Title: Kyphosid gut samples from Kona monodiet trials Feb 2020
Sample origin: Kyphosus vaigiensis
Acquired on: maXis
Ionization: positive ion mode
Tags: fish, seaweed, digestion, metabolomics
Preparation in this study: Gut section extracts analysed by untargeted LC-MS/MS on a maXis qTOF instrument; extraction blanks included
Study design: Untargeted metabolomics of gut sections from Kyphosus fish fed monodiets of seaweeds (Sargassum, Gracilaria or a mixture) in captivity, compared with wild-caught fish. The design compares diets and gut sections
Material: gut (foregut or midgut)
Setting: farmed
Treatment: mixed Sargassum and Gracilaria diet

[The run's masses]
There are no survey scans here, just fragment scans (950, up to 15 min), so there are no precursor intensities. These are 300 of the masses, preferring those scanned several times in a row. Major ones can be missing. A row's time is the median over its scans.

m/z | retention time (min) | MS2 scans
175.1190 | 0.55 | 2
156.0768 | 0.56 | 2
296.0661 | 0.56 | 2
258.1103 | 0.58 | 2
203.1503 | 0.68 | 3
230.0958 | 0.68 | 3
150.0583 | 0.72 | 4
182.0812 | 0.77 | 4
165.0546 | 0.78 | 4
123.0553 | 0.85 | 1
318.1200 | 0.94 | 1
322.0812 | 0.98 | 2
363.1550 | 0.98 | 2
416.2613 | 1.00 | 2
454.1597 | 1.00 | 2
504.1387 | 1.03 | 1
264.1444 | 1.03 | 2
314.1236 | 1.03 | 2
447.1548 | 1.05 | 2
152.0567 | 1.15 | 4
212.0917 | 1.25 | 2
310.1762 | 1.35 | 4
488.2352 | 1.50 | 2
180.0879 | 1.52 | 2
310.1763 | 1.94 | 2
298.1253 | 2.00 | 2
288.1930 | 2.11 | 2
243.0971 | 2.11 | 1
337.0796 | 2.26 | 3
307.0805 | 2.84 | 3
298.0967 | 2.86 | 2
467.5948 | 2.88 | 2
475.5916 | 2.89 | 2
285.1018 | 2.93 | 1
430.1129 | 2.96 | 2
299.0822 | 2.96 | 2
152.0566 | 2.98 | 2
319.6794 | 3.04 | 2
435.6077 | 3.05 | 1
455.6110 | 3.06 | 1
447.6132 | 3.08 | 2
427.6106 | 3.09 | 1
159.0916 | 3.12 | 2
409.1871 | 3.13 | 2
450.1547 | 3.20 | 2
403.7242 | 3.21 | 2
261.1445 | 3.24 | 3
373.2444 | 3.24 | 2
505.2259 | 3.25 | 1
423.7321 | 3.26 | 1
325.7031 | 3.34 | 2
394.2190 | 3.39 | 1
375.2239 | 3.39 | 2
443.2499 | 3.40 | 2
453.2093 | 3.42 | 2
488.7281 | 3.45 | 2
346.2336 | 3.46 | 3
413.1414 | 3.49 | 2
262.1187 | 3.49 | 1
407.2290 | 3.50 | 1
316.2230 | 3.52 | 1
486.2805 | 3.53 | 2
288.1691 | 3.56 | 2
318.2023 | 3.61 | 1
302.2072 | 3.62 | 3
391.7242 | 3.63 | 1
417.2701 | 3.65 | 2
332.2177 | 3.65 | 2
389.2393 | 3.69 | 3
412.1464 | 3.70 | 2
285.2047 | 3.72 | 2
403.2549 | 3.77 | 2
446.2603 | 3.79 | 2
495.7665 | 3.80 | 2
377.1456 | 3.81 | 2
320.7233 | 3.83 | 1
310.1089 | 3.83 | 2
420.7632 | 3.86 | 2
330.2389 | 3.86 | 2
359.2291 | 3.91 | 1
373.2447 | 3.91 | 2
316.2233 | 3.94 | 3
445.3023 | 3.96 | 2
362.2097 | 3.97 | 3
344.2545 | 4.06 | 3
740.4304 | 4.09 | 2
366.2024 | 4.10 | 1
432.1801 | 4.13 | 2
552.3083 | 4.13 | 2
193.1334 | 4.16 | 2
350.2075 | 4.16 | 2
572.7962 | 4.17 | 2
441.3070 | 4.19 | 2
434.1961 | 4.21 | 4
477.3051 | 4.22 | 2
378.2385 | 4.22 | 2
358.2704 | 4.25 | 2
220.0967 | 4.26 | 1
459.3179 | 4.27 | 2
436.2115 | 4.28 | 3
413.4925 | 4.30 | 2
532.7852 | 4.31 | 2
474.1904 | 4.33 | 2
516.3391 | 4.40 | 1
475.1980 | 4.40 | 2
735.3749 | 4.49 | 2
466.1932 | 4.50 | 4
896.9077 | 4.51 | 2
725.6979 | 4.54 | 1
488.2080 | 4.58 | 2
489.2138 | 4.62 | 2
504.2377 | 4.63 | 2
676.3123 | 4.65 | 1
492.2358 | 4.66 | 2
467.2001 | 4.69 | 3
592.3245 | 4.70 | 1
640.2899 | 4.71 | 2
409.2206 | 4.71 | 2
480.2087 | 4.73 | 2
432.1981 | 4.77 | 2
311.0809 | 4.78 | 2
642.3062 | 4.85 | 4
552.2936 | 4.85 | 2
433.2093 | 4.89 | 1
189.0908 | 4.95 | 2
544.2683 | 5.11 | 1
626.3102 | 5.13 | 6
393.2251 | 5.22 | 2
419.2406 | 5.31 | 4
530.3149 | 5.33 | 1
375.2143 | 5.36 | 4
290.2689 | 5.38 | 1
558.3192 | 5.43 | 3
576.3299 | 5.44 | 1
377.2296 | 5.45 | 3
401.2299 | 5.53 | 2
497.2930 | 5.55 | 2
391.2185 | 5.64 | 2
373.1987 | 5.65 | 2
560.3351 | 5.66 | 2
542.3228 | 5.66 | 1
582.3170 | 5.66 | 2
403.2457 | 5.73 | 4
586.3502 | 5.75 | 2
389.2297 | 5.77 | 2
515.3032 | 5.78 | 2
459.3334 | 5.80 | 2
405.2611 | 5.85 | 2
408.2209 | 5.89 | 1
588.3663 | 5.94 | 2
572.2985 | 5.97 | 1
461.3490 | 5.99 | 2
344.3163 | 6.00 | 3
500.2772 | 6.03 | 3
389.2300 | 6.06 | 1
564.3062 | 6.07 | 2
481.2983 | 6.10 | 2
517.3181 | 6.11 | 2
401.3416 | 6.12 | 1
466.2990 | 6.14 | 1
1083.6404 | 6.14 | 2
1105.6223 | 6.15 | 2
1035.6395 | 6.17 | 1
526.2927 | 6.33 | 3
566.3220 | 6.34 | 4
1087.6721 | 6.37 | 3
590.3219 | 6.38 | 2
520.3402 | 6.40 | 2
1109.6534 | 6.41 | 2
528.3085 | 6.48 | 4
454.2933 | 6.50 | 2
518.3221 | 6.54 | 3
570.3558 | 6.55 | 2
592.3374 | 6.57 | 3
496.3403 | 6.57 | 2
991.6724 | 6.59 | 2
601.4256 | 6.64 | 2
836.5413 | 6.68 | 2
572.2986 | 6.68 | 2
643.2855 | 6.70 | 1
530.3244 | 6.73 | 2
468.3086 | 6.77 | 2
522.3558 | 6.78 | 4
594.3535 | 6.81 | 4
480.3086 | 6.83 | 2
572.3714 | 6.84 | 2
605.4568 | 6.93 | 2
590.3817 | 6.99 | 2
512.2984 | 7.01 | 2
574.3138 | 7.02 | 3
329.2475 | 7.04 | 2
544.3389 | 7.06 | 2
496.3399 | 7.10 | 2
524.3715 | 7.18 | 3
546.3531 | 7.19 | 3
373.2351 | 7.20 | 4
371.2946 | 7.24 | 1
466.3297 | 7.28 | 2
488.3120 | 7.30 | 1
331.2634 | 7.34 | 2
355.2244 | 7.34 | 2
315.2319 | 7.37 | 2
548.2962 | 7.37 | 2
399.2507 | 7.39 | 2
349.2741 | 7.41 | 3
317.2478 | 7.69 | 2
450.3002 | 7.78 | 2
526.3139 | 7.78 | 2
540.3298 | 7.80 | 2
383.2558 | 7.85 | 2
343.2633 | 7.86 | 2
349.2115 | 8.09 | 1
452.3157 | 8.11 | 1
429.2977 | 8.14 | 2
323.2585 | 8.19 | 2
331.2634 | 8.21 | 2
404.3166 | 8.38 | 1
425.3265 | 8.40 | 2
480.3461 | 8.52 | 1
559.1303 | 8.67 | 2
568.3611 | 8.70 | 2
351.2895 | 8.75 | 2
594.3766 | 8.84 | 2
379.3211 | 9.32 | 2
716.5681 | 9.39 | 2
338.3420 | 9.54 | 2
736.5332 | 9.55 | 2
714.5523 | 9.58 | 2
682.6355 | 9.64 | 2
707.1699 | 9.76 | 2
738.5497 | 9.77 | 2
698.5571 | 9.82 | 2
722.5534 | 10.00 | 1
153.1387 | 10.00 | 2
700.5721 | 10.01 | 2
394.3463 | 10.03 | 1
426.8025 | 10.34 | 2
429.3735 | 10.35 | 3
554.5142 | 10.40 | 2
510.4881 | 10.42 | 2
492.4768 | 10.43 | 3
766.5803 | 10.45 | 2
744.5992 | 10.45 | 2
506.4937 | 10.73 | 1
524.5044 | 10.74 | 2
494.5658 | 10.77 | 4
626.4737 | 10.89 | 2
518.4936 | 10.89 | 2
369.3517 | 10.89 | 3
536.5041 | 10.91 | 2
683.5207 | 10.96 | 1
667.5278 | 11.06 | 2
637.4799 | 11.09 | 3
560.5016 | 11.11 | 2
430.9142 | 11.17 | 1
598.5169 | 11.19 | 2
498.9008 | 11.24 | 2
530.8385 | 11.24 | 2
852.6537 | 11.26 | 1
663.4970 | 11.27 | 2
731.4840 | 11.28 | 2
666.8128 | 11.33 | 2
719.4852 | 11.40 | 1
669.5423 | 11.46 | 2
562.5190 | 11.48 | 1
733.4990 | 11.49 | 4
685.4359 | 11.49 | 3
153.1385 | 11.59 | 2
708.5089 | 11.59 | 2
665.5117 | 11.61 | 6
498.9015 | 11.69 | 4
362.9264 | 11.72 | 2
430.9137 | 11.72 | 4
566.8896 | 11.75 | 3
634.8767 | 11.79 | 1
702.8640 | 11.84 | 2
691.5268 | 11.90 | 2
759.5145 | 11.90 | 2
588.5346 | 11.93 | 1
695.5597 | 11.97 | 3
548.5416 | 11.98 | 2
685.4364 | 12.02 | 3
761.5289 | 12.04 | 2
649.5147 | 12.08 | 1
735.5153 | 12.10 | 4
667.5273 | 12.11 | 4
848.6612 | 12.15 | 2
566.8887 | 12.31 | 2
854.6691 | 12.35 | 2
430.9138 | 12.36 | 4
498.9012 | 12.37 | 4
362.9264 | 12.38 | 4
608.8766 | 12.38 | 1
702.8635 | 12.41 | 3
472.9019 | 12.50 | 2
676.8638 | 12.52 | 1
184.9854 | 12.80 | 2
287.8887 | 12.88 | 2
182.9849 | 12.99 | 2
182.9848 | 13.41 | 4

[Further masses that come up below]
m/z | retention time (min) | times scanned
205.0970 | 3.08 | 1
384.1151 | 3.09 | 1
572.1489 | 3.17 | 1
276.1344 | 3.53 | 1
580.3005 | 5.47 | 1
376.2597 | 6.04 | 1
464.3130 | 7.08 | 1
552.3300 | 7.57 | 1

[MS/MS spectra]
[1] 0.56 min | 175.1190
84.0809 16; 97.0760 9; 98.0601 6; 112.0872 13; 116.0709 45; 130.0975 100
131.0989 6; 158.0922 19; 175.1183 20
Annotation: Best structure, with high confidence: Arginine, NC(N)=NCCCC(N)C(=O)O (C6H14N4O2, [M+H]+). Class: Carboxylic acids and derivatives.
Peak assignments: 175.1183 = precursor; 158.0922 = C6H12N3O2+ loss of NH3; 130.0975 = C5H12N3O+ loss of CH3NO; 116.0709 = C5H10NO2+ loss of CH5N3; 112.0872 = C5H10N3+ loss of CH5NO2; 98.0601 = C5H8NO+ loss of CH7N3O; 97.0760 = C5H9N2+ loss of CH6N2O2; 84.0809 = C5H10N+ loss of CH5N3O2
Possible structures for C6H14N4O2 [M+H]+ (probability): 0.90 Arginine, NC(N)=NCCCC(N)C(=O)O; 0.10 not listed

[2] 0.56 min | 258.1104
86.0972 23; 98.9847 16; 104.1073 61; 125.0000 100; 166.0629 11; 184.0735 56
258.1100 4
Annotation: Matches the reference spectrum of Glycero-3-phosphocholine. Formula C8H20NO6P, ion [M+H]+, structure C[N+](C)(C)CCOP(=O)([O-])OCC(O)CO. Class: Lipids and lipid-like molecules / Glycerophospholipids.
Peak assignments: 258.1100 = precursor; 184.0735 = C5H15NO4P+ phosphocholine head group; 166.0629 = C5H13NO3P+ loss of C3H8O3; 125.0000 = C2H6O4P+ loss of C6H15NO2; 104.1073 = C5H14NO+ choline; 98.9847 = H4O4P+ loss of C8H17NO2; 86.0972 = C5H12N+ loss of C3H9O6P

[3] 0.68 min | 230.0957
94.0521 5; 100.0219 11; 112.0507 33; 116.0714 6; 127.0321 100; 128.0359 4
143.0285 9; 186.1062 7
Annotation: Level 3: C9H15N3O2S | [M+H]+ | Ergothioneine or isomer | C[N+](C)(C)C(Cc1c[nH]c(=S)[nH]1)C(=O)[O-]. (Organic acids and derivatives / Carboxylic acids and derivatives).
Peak assignments: 186.1062 = C8H16N3S+ loss of CO2; 127.0321 = C5H7N2S+ loss of C4H9NO2; 100.0219 = C4H6NS+ loss of C5H10N2O2

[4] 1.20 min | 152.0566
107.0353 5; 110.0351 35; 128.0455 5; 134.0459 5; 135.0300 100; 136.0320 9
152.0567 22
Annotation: [M+H]+, C5H5N5O, Nc1nc(=O)c2[nH]cnc2[nH]1, guanine [level 2]. (Organoheterocyclic compounds > Imidazopyrimidines).
Peak assignments: 152.0567 = precursor; 135.0300 = C5H3N4O+ loss of NH3; 134.0459 = C5H4N5+ loss of H2O; 110.0351 = C4H4N3O+ loss of CH2N2

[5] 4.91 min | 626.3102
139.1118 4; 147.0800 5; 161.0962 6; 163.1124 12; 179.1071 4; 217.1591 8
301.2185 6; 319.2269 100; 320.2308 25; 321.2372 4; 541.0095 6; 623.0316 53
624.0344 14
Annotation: [M+H]+ of C30H47N3O9S; a weak lead is 14,15-LTC4 (LMFA03020031), CCCCCC(O)C(C=CC=CC=CCC=CCCCC(=O)O)SCC(NC(=O)CCC(N)C(=O)O)C(=O)NCC(=O)O or something close to it. Class: Carboxylic acids and derivatives.
Peak assignments: 319.2269 = C20H31O3+; 217.1591 = C15H21O+; 179.1071 = C11H15O2+; 163.1124 = C11H15O+; 161.0962 = C11H13O+; 147.0800 = C10H11O+; 139.1118 = C9H15O+

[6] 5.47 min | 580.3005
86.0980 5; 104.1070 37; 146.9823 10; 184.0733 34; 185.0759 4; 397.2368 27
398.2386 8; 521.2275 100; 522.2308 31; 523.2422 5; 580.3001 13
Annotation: A weak lead: LPC 20:5;O, C28H48NO8P, [M+Na]+.
Peak assignments: 580.3001 = precursor; 523.2422 = C25H41NaO8P+ loss of C3H7N; 521.2275 = C25H39NaO8P+ loss of C3H9N; 397.2368 = C25H33O4+; 146.9823 = C2H5NaO4P+; 104.1070 = C5H14NO+

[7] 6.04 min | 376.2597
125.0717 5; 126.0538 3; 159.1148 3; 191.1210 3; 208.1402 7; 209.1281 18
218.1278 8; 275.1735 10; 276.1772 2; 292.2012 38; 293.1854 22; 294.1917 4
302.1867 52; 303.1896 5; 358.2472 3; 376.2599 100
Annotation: [M+H]+ of C21H33N3O3, probably CC(C)(C)C(=O)Nc1cc(NC(=O)C(C)(C)C)cc(NC(=O)C(C)(C)C)c1. Class: Benzene and substituted derivatives.
Peak assignments: 376.2599 = precursor; 302.1867 = C17H24N3O2+ loss of C4H10O; 293.1854 = C16H25N2O3+ loss of C5H9N; 292.2012 = C16H26N3O2+ loss of C5H8O; 209.1281 = C11H17N2O2+ loss of C10H17NO; 125.0717 = C6H9N2O+
Possible structures for C21H33N3O3 [M+H]+ (probability): 0.70 CC(C)(C)C(=O)Nc1cc(NC(=O)C(C)(C)C)cc(NC(=O)C(C)(C)C)c1; 0.30 not listed

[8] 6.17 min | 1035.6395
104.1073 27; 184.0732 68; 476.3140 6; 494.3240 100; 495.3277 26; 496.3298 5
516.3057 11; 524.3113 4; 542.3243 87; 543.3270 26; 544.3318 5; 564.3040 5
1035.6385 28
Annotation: A weak lead: LPC 18:3, C26H48NO7P, [2M+H]+. This ion alone may not settle the call.
Peak assignments: 1035.6385 = precursor; 494.3240 = C24H49NO7P+; 476.3140 = C24H47NO6P+; 184.0732 = C5H15NO4P+; 104.1073 = C5H14NO+

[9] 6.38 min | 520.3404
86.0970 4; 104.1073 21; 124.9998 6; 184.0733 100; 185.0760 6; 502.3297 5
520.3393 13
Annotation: [M+H]+ of LPC 18:2, C26H50NO7P (rule-based lipid annotation). Double-bond position and branching are not determined.
Peak assignments: 520.3393 = precursor; 502.3297 = C26H49NO6P+ loss of H2O; 184.0733 = C5H15NO4P+; 124.9998 = C2H6O4P+; 104.1073 = C5H14NO+; 86.0970 = C5H12N+

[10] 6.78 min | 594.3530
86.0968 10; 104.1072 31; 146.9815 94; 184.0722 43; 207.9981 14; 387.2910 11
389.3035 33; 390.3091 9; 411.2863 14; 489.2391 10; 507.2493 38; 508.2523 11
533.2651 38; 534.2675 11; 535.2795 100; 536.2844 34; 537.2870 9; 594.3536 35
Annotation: Probably LPC 22:4, C30H54NO7P, as [M+Na]+.
Peak assignments: 594.3536 = precursor; 535.2795 = C27H45NaO7P+ loss of C3H9N; 507.2493 = C25H41NaO7P+ loss of C5H13N; 389.3035 = C23H42NaO3+; 207.9981 = C3H8NNaO6P+; 146.9815 = C2H5NaO4P+; 104.1072 = C5H14NO+; 86.0968 = C5H12N+

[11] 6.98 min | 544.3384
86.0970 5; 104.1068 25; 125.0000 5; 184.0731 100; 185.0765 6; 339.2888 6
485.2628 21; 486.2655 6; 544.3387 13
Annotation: Probably LPC 20:4, C28H50NO7P, as [M+H]+.
Peak assignments: 544.3387 = precursor; 339.2888 = C21H39O3+; 184.0731 = C5H15NO4P+; 125.0000 = C2H6O4P+; 104.1068 = C5H14NO+; 86.0970 = C5H12N+

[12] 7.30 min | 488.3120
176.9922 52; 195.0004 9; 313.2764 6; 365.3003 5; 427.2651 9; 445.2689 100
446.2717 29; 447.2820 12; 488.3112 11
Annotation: Probably LPE O-18:1, C23H48NO6P, as [M+Na]+.
Peak assignments: 488.3112 = precursor; 445.2689 = C21H43NaO6P+ loss of C2H5N; 176.9922 = C3H7NaO5P+

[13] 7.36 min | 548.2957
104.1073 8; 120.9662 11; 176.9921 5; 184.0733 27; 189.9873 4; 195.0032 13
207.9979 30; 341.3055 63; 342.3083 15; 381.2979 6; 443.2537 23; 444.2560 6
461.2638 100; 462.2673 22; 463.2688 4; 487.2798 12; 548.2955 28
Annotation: A weak lead: LPS 18:0, C24H48NO9P, [M+Na]+.
Peak assignments: 548.2955 = precursor; 487.2798 = C23H45NaO7P+ loss of CH3NO2; 461.2638 = C21H43NaO7P+ loss of C3H5NO2; 443.2537 = C21H41NaO6P+ loss of C3H7NO3; 381.2979 = C21H42NaO4+ loss of C3H6NO5P; 341.3055 = C21H41O3+; 207.9979 = C3H8NNaO6P+; 195.0032 = C3H9NaO6P+; 189.9873 = C3H6NNaO5P+; 176.9921 = C3H7NaO5P+; 104.1073 = C5H14NO+

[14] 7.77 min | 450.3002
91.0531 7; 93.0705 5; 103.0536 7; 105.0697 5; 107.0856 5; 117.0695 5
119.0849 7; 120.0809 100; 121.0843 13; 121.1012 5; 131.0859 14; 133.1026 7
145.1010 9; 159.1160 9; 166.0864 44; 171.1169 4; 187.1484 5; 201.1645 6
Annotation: C29H39NO3, seen as [M+H]+: FA 20:5 amide of phenylalanine. Class: N-acyl amide.
Peak assignments: 201.1645 = C15H21+; 187.1484 = C14H19+; 171.1169 = C13H15+; 166.0864 = C9H12NO2+; 159.1160 = C12H15+; 145.1010 = C11H13+; 131.0859 = C10H11+; 120.0809 = C8H10N+; 119.0849 = C9H11+; 117.0695 = C9H9+; 107.0856 = C8H11+; 105.0697 = C8H9+; 103.0536 = C8H7+; 93.0705 = C7H9+

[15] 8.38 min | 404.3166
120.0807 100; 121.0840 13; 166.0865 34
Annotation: [M+H]+ of Phe-C16:0 (C25H41NO3); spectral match. C(c1ccccc1)C(NC(=O)CCCCCCCCCCCCCCC)C(=O)O The isomer FA 16:0 amide of phenylalanine fits about as well.
Peak assignments: 166.0865 = C9H12NO2+; 120.0807 = C8H10N+

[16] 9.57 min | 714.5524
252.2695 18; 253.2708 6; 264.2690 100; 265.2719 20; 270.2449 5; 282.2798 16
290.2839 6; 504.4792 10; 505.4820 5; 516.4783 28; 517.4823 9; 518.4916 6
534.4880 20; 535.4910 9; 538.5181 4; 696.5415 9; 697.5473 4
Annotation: A weak lead: HexCer 34:2;O3, C40H75NO9, [M+H]+.
Peak assignments: 696.5415 = C40H74NO8+ loss of H2O; 538.5181 = C34H68NO3+ loss of C6H8O6; 534.4880 = C34H64NO3+ loss of C6H12O6; 516.4783 = C34H62NO2+ loss of C6H14O7; 504.4792 = C33H62NO2+; 290.2839 = C20H36N+; 282.2798 = C18H36NO+; 264.2690 = C18H34N+; 252.2695 = C17H34N+

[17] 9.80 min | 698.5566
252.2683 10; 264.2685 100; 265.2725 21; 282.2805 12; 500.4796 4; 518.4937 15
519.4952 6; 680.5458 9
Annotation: hexosylceramide; HexCer 18:1;O2/16:1; C40H75NO8; [M+H]+.
Peak assignments: 680.5458 = C40H74NO7+ loss of H2O; 518.4937 = C34H64NO2+ loss of C6H12O6; 264.2685 = C18H34N+; 252.2683 = C17H34N+

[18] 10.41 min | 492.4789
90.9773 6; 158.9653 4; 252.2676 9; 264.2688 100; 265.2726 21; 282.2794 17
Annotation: Fragments are those of a ceramide. Mass fits Cer 18:1;O2/14:0, C32H63NO3, as [M+H-H2O]+.
Peak assignments: 282.2794 = C18H36NO+; 264.2688 = C18H34N+

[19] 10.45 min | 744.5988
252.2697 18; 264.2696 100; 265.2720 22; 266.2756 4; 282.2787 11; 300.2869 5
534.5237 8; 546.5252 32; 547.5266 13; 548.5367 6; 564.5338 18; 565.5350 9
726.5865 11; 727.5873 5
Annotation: A weak lead: HexCer 36:1;O3, C42H81NO9, [M+H]+.
Peak assignments: 726.5865 = C42H80NO8+ loss of H2O; 564.5338 = C36H70NO3+ loss of C6H12O6; 546.5252 = C36H68NO2+ loss of C6H14O7; 534.5237 = C35H68NO2+; 282.2787 = C18H36NO+; 264.2696 = C18H34N+

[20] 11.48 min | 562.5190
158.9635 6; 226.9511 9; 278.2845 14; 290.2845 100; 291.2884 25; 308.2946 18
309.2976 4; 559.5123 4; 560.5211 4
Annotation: A weak lead: Cer 36:3;O2, C36H67NO3, [M+H]+.
Peak assignments: 308.2946 = C20H38NO+; 290.2845 = C20H36N+; 278.2845 = C19H36N+

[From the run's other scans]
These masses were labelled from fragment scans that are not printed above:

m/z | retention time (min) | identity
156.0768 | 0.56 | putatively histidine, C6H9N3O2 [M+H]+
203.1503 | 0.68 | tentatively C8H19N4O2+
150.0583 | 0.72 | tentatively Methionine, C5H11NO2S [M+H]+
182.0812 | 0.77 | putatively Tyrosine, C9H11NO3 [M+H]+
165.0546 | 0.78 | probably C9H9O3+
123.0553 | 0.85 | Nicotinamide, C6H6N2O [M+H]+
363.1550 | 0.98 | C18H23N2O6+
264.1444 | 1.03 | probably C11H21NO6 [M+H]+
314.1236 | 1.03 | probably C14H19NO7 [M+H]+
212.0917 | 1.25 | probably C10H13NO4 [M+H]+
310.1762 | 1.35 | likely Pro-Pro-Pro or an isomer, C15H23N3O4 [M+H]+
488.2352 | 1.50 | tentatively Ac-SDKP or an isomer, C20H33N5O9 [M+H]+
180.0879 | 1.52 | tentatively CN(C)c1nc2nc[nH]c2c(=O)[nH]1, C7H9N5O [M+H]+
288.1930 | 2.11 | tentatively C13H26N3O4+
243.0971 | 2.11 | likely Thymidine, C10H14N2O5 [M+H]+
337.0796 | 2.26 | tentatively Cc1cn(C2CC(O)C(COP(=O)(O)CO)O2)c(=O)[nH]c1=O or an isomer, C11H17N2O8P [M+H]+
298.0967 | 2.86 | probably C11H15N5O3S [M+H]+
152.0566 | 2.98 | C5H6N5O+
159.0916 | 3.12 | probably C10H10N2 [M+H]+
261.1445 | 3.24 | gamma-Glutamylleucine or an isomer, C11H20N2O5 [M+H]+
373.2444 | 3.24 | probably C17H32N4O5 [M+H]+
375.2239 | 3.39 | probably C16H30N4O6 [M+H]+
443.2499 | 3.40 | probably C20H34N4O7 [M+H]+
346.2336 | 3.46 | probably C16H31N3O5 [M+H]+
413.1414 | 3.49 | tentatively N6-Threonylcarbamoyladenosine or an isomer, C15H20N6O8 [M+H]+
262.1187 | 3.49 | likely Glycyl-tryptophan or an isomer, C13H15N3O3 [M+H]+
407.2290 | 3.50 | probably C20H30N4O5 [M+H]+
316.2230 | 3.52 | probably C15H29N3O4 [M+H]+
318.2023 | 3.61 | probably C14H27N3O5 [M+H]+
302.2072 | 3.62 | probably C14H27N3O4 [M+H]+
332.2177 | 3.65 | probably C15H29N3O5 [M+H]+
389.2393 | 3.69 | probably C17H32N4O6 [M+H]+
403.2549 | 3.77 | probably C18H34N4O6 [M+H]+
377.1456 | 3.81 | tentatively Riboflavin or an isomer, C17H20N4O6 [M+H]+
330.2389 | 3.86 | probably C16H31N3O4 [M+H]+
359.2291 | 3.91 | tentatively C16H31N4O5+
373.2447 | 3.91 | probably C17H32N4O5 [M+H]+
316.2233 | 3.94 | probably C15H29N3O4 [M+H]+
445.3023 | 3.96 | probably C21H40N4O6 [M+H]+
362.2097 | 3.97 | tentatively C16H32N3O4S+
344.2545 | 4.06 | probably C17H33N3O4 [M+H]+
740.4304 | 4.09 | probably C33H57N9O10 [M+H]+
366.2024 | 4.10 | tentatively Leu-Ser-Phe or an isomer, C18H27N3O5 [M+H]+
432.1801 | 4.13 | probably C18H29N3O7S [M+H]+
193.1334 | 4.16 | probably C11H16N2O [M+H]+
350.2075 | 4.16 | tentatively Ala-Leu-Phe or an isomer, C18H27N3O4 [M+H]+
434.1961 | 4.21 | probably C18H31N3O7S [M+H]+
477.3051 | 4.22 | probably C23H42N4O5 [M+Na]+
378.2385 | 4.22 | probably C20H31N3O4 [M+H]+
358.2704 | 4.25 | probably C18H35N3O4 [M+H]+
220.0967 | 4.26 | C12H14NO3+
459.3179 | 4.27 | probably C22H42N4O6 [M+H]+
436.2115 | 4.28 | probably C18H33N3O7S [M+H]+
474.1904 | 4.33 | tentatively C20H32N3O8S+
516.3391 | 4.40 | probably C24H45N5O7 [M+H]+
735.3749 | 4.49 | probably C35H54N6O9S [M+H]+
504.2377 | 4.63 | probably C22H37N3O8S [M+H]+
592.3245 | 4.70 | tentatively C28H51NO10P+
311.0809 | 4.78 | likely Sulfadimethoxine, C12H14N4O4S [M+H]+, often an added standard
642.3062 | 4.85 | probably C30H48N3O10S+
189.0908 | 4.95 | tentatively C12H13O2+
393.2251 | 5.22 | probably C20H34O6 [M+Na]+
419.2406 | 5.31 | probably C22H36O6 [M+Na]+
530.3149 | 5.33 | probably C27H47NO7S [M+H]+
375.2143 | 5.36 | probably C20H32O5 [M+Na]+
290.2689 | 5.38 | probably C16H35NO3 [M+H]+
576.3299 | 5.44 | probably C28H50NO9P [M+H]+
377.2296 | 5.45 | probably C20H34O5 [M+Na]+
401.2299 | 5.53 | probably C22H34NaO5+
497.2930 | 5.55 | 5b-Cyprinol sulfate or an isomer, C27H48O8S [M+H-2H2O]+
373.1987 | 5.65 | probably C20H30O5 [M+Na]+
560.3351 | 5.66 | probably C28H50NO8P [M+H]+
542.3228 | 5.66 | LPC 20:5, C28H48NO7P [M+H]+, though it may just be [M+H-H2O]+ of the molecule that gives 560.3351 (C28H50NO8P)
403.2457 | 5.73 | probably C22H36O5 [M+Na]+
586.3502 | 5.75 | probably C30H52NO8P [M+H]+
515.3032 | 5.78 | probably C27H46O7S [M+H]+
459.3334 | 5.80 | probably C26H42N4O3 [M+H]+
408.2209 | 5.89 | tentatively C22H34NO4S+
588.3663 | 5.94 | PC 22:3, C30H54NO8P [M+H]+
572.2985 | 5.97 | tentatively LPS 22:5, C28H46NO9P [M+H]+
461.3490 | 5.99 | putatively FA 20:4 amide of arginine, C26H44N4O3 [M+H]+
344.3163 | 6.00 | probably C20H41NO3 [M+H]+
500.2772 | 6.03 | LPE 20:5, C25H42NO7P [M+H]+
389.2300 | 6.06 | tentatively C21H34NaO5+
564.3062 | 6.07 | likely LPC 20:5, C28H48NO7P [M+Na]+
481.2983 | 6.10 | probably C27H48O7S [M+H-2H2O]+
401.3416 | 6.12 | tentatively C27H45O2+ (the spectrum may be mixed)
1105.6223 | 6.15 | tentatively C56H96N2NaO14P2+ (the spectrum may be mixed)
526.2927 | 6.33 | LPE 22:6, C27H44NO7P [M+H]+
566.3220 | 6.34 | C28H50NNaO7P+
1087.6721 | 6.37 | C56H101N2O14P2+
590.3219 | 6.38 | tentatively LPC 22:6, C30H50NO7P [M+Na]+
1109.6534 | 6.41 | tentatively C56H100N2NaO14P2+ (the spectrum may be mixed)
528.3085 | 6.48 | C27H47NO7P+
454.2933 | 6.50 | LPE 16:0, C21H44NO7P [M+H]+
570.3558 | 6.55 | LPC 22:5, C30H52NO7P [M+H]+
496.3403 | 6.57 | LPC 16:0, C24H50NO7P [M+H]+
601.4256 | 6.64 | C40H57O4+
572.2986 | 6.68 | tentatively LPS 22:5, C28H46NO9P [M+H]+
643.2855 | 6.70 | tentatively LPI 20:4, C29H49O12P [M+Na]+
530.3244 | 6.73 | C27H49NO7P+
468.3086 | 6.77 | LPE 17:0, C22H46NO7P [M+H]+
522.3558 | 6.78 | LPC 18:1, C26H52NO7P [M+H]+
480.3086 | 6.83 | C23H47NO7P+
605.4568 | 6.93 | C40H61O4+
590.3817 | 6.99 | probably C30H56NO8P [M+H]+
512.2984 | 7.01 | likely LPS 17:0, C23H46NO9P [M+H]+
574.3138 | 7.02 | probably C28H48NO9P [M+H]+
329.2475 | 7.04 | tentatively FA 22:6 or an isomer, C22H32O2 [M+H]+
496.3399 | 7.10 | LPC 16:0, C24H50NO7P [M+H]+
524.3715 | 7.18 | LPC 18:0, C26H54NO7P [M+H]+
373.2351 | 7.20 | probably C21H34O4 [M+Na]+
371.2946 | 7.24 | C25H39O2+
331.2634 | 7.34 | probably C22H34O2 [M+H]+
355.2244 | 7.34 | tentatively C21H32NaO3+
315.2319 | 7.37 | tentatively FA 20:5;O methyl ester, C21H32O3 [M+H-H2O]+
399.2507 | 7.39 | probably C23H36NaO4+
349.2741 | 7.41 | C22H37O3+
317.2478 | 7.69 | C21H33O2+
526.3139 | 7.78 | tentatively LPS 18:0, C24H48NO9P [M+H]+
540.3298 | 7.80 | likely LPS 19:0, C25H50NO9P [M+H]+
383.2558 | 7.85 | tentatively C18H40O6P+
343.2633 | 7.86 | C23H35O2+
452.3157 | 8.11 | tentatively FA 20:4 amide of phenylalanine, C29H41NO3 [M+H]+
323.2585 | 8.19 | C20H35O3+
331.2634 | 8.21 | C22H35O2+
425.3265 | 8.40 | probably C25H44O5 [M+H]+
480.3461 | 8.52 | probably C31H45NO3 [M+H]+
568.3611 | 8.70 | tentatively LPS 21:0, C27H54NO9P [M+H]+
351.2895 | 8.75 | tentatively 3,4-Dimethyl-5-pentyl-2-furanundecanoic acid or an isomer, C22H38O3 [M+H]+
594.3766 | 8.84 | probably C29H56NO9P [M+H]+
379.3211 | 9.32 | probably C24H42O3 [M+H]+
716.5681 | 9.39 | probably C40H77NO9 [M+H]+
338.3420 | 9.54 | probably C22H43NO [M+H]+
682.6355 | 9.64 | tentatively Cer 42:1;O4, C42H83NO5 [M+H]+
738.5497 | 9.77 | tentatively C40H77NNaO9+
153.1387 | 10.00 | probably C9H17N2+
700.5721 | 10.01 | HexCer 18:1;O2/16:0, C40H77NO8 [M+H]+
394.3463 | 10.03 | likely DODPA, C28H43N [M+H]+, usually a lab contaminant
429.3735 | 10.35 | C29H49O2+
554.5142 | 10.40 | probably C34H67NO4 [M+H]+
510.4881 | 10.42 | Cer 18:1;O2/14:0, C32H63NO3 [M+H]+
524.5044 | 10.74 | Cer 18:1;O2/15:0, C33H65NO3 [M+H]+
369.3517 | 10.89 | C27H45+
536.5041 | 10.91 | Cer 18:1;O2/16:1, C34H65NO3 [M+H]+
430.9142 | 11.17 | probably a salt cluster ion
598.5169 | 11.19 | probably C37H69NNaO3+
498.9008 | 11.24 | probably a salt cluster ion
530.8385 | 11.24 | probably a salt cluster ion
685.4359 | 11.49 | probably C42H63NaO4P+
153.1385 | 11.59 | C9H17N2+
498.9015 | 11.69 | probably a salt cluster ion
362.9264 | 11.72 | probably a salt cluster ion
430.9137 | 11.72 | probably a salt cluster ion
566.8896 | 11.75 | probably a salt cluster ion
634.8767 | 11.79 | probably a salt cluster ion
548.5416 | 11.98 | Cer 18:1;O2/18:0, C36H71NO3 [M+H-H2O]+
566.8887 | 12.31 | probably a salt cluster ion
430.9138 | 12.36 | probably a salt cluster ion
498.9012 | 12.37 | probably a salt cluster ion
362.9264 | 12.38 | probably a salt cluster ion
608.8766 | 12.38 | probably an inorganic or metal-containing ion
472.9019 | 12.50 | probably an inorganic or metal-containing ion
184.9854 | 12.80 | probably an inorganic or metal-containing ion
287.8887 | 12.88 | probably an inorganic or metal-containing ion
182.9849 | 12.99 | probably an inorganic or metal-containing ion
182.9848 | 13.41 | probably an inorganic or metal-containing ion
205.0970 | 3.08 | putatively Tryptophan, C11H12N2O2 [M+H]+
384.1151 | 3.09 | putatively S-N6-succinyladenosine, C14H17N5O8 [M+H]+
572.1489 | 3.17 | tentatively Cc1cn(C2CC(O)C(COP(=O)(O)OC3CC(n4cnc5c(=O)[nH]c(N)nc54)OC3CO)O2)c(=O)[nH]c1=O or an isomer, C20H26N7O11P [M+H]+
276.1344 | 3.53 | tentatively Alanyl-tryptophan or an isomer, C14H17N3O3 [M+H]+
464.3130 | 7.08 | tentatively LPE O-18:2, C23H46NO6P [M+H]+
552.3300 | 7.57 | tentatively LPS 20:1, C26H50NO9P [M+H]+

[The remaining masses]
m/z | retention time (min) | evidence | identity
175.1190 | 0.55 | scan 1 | Arginine, C6H14N4O2 [M+H]+
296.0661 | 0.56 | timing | probably [M+K]+ of the molecule that gives 258.1103 (putatively Glycero-3-phosphocholine)
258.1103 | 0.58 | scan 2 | putatively Glycero-3-phosphocholine, C8H20NO6P [M+H]+
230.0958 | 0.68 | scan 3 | tentatively Ergothioneine or an isomer, C9H15N3O2S [M+H]+
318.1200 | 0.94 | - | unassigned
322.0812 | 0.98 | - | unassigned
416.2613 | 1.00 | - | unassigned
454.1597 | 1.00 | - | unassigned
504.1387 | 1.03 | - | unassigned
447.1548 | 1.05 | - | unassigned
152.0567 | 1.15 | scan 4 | putatively guanine, C5H5N5O [M+H]+
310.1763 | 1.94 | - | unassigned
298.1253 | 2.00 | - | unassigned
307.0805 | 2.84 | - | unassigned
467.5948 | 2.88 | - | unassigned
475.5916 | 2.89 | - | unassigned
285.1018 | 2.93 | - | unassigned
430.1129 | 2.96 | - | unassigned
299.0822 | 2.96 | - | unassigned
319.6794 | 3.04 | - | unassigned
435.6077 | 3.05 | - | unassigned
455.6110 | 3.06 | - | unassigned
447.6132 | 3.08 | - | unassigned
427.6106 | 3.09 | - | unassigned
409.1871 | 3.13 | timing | probably [2M+H]+ of the molecule that gives 205.0970 (putatively Tryptophan)
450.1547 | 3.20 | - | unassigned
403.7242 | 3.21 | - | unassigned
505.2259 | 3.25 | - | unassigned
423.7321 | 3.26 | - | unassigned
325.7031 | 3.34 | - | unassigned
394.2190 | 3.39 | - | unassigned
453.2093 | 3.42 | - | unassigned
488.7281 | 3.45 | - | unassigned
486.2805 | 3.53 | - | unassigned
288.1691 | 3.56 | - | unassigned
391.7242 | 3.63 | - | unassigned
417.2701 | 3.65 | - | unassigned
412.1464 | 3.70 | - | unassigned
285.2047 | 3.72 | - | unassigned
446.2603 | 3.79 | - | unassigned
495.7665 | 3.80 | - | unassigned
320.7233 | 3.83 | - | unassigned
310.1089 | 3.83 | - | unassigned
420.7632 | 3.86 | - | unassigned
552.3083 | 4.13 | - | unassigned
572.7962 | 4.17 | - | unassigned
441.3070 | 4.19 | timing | probably [M+H-H2O]+ of the molecule that gives 459.3179 (C22H42N4O6)
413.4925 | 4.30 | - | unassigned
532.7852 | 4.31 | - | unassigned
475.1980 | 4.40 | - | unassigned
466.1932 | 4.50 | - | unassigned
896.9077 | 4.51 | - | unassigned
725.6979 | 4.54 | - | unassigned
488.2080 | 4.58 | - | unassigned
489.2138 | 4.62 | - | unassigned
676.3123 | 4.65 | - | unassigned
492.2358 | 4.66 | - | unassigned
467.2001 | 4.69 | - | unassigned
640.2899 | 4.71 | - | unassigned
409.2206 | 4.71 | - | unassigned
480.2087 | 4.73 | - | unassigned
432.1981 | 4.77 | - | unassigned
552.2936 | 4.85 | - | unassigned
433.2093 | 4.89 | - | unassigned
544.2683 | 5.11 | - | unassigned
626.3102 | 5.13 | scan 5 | tentatively 14,15-LTC4 (LMFA03020031) or an isomer, C30H47N3O9S [M+H]+
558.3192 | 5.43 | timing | probably [M+H]+ of the molecule that gives 580.3005 (tentatively LPC 20:5;O)
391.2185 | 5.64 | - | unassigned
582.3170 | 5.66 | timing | probably [M+Na]+ of the molecule that gives 560.3351 (C28H50NO8P)
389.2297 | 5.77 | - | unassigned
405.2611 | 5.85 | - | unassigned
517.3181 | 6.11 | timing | probably [M+H]+ of the molecule that gives 481.2983 (C27H48O7S)
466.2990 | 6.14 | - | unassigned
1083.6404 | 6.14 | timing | probably [2M+H]+ of the molecule that gives 564.3062 (likely LPC 20:5)
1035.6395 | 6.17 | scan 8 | tentatively LPC 18:3, C26H48NO7P [2M+H]+
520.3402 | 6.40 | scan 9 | LPC 18:2, C26H50NO7P [M+H]+
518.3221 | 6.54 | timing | probably [M+Na]+ of the molecule that gives 496.3403 (LPC 16:0)
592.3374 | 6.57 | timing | probably [M+Na]+ of the molecule that gives 570.3558 (LPC 22:5)
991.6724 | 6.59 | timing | probably [2M+H]+ of the molecule that gives 496.3403 (LPC 16:0)
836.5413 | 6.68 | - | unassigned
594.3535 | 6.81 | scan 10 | likely LPC 22:4, C30H54NO7P [M+Na]+
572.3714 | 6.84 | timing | probably [M+H]+ of the molecule that gives 594.3535 (likely LPC 22:4)
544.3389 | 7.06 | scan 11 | likely LPC 20:4, C28H50NO7P [M+H]+
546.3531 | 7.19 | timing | probably [M+Na]+ of the molecule that gives 524.3715 (LPC 18:0)
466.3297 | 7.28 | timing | probably [M+H]+ of the molecule that gives 488.3120 (likely LPE O-18:1)
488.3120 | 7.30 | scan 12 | likely LPE O-18:1, C23H48NO6P [M+Na]+
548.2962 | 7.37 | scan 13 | tentatively LPS 18:0, C24H48NO9P [M+Na]+
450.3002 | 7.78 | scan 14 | putatively FA 20:5 amide of phenylalanine, C29H39NO3 [M+H]+
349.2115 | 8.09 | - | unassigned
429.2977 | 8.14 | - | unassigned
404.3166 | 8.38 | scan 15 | putatively Phe-C16:0 or an isomer, C25H41NO3 [M+H]+
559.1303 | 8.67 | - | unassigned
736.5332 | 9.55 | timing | probably [M+Na]+ of the molecule that gives 714.5523 (tentatively HexCer 34:2;O3)
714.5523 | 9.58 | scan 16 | tentatively HexCer 34:2;O3, C40H75NO9 [M+H]+
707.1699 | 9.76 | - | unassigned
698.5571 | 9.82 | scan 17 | HexCer 18:1;O2/16:1, C40H75NO8 [M+H]+
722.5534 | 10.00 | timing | probably [M+Na]+ of the molecule that gives 700.5721 (HexCer 18:1;O2/16:0)
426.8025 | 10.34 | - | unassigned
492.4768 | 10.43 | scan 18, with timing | probably [M+H-H2O]+ of the molecule that gives 510.4881 (Cer 18:1;O2/14:0)
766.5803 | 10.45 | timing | probably [M+Na]+ of the molecule that gives 744.5992 (tentatively HexCer 36:1;O3)
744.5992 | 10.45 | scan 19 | tentatively HexCer 36:1;O3, C42H81NO9 [M+H]+
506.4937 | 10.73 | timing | probably [M+H-H2O]+ of the molecule that gives 524.5044 (Cer 18:1;O2/15:0)
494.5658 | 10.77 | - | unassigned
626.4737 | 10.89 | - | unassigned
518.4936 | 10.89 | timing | probably [M+H-H2O]+ of the molecule that gives 536.5041 (Cer 18:1;O2/16:1)
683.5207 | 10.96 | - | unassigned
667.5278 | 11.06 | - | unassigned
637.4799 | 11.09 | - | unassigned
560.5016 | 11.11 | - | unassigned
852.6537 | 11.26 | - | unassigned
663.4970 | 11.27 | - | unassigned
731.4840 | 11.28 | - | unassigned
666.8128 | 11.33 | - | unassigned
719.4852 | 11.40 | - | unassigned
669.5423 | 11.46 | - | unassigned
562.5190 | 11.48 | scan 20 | tentatively Cer 36:3;O2, C36H67NO3 [M+H]+
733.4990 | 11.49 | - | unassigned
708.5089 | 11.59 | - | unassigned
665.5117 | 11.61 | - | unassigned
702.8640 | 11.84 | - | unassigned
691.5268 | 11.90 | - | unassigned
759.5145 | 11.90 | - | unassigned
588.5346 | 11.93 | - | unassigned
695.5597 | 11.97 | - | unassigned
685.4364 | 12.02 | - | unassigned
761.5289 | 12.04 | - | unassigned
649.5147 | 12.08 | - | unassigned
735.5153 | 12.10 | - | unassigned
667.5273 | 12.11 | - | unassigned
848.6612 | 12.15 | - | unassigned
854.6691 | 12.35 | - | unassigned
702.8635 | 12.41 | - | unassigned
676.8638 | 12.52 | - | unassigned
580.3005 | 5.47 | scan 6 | tentatively LPC 20:5;O, C28H48NO8P [M+Na]+
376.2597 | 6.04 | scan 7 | likely CC(C)(C)C(=O)Nc1cc(NC(=O)C(C)(C)C)cc(NC(=O)C(C)(C)C)c1, C21H33N3O3 [M+H]+, usually a lab contaminant

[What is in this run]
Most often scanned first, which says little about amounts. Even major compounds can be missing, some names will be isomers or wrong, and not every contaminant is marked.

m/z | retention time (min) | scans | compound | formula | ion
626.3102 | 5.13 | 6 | tentatively 14,15-LTC4 (LMFA03020031) or an isomer | C30H47N3O9S | [M+H]+
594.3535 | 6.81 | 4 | likely LPC 22:4 | C30H54NO7P | [M+Na]+
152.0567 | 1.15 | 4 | putatively guanine | C5H5N5O | [M+H]+
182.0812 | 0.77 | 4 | putatively Tyrosine | C9H11NO3 | [M+H]+
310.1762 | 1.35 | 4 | likely Pro-Pro-Pro or an isomer | C15H23N3O4 | [M+H]+
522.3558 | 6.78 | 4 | LPC 18:1 | C26H52NO7P | [M+H]+
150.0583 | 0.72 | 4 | tentatively Methionine | C5H11NO2S | [M+H]+
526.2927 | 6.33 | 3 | LPE 22:6 | C27H44NO7P | [M+H]+
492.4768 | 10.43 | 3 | Cer 18:1;O2/14:0 | C32H63NO3 | probably [M+H-H2O]+
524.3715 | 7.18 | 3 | LPC 18:0 | C26H54NO7P | [M+H]+
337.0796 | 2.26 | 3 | tentatively Cc1cn(C2CC(O)C(COP(=O)(O)CO)O2)c(=O)[nH]c1=O or an isomer | C11H17N2O8P | [M+H]+
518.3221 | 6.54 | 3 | LPC 16:0 | C24H50NO7P | probably [M+Na]+
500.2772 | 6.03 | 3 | LPE 20:5 | C25H42NO7P | [M+H]+
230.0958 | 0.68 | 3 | tentatively Ergothioneine or an isomer | C9H15N3O2S | [M+H]+
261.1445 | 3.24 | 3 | gamma-Glutamylleucine or an isomer | C11H20N2O5 | [M+H]+
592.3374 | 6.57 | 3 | LPC 22:5 | C30H52NO7P | probably [M+Na]+
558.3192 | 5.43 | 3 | tentatively LPC 20:5;O | C28H48NO8P | probably [M+H]+
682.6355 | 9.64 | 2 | tentatively Cer 42:1;O4 | C42H83NO5 | [M+H]+
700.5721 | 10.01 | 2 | HexCer 18:1;O2/16:0 | C40H77NO8 | [M+H]+
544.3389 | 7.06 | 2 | likely LPC 20:4 | C28H50NO7P | [M+H]+
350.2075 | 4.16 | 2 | tentatively Ala-Leu-Phe or an isomer | C18H27N3O4 | [M+H]+
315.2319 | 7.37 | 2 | tentatively FA 20:5;O methyl ester | C21H32O3 | [M+H-H2O]+
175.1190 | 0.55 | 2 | Arginine | C6H14N4O2 | [M+H]+
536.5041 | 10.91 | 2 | Cer 18:1;O2/16:1 | C34H65NO3 | [M+H]+
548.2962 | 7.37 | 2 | tentatively LPS 18:0 | C24H48NO9P | [M+Na]+
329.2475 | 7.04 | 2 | tentatively FA 22:6 or an isomer | C22H32O2 | [M+H]+
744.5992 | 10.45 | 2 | tentatively HexCer 36:1;O3 | C42H81NO9 | [M+H]+
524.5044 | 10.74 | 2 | Cer 18:1;O2/15:0 | C33H65NO3 | [M+H]+
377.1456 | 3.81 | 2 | tentatively Riboflavin or an isomer | C17H20N4O6 | [M+H]+
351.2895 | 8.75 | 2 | tentatively 3,4-Dimethyl-5-pentyl-2-furanundecanoic acid or an isomer | C22H38O3 | [M+H]+
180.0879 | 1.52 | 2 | tentatively CN(C)c1nc2nc[nH]c2c(=O)[nH]1 | C7H9N5O | [M+H]+
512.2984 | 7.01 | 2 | likely LPS 17:0 | C23H46NO9P | [M+H]+
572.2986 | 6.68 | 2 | tentatively LPS 22:5 | C28H46NO9P | [M+H]+
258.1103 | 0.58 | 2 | putatively Glycero-3-phosphocholine | C8H20NO6P | [M+H]+
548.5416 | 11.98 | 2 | Cer 18:1;O2/18:0 | C36H71NO3 | [M+H-H2O]+
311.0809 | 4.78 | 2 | likely Sulfadimethoxine, often an added standard | C12H14N4O4S | [M+H]+
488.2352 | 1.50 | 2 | tentatively Ac-SDKP or an isomer | C20H33N5O9 | [M+H]+
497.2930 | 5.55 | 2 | 5b-Cyprinol sulfate or an isomer | C27H48O8S | [M+H-2H2O]+
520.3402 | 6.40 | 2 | LPC 18:2 | C26H50NO7P | [M+H]+
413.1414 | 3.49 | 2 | tentatively N6-Threonylcarbamoyladenosine or an isomer | C15H20N6O8 | [M+H]+
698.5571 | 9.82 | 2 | HexCer 18:1;O2/16:1 | C40H75NO8 | [M+H]+
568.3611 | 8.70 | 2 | tentatively LPS 21:0 | C27H54NO9P | [M+H]+
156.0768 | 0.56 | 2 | putatively histidine | C6H9N3O2 | [M+H]+
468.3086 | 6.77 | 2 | LPE 17:0 | C22H46NO7P | [M+H]+
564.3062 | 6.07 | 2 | likely LPC 20:5 | C28H48NO7P | [M+Na]+
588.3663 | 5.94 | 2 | PC 22:3 | C30H54NO8P | [M+H]+
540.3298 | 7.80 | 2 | likely LPS 19:0 | C25H50NO9P | [M+H]+
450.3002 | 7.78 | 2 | putatively FA 20:5 amide of phenylalanine | C29H39NO3 | [M+H]+
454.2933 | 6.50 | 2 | LPE 16:0 | C21H44NO7P | [M+H]+
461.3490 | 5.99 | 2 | putatively FA 20:4 amide of arginine | C26H44N4O3 | [M+H]+
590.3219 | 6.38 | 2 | tentatively LPC 22:6 | C30H50NO7P | [M+Na]+
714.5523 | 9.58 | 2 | tentatively HexCer 34:2;O3 | C40H75NO9 | [M+H]+
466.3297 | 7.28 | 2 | likely LPE O-18:1 | C23H48NO6P | probably [M+H]+
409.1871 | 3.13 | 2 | putatively Tryptophan | C11H12N2O2 | probably [2M+H]+
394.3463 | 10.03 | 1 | likely DODPA, usually a lab contaminant | C28H43N | [M+H]+
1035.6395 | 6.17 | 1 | tentatively LPC 18:3 | C26H48NO7P | [2M+H]+
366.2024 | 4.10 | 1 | tentatively Leu-Ser-Phe or an isomer | C18H27N3O5 | [M+H]+
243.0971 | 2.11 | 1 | likely Thymidine | C10H14N2O5 | [M+H]+
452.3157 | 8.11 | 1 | tentatively FA 20:4 amide of phenylalanine | C29H41NO3 | [M+H]+
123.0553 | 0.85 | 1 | Nicotinamide | C6H6N2O | [M+H]+
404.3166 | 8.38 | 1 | putatively Phe-C16:0 or an isomer | C25H41NO3 | [M+H]+
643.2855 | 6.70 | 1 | tentatively LPI 20:4 | C29H49O12P | [M+Na]+
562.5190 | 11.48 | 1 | tentatively Cer 36:3;O2 | C36H67NO3 | [M+H]+
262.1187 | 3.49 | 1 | likely Glycyl-tryptophan or an isomer | C13H15N3O3 | [M+H]+
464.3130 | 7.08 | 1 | tentatively LPE O-18:2 | C23H46NO6P | [M+H]+
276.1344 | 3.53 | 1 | tentatively Alanyl-tryptophan or an isomer | C14H17N3O3 | [M+H]+
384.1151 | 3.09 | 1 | putatively S-N6-succinyladenosine | C14H17N5O8 | [M+H]+
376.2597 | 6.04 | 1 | likely CC(C)(C)C(=O)Nc1cc(NC(=O)C(C)(C)C)cc(NC(=O)C(C)(C)C)c1, usually a lab contaminant | C21H33N3O3 | [M+H]+
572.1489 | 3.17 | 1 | tentatively Cc1cn(C2CC(O)C(COP(=O)(O)OC3CC(n4cnc5c(=O)[nH]c(N)nc54)OC3CO)O2)c(=O)[nH]c1=O or an isomer | C20H26N7O11P | [M+H]+
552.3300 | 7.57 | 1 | tentatively LPS 20:1 | C26H50NO9P | [M+H]+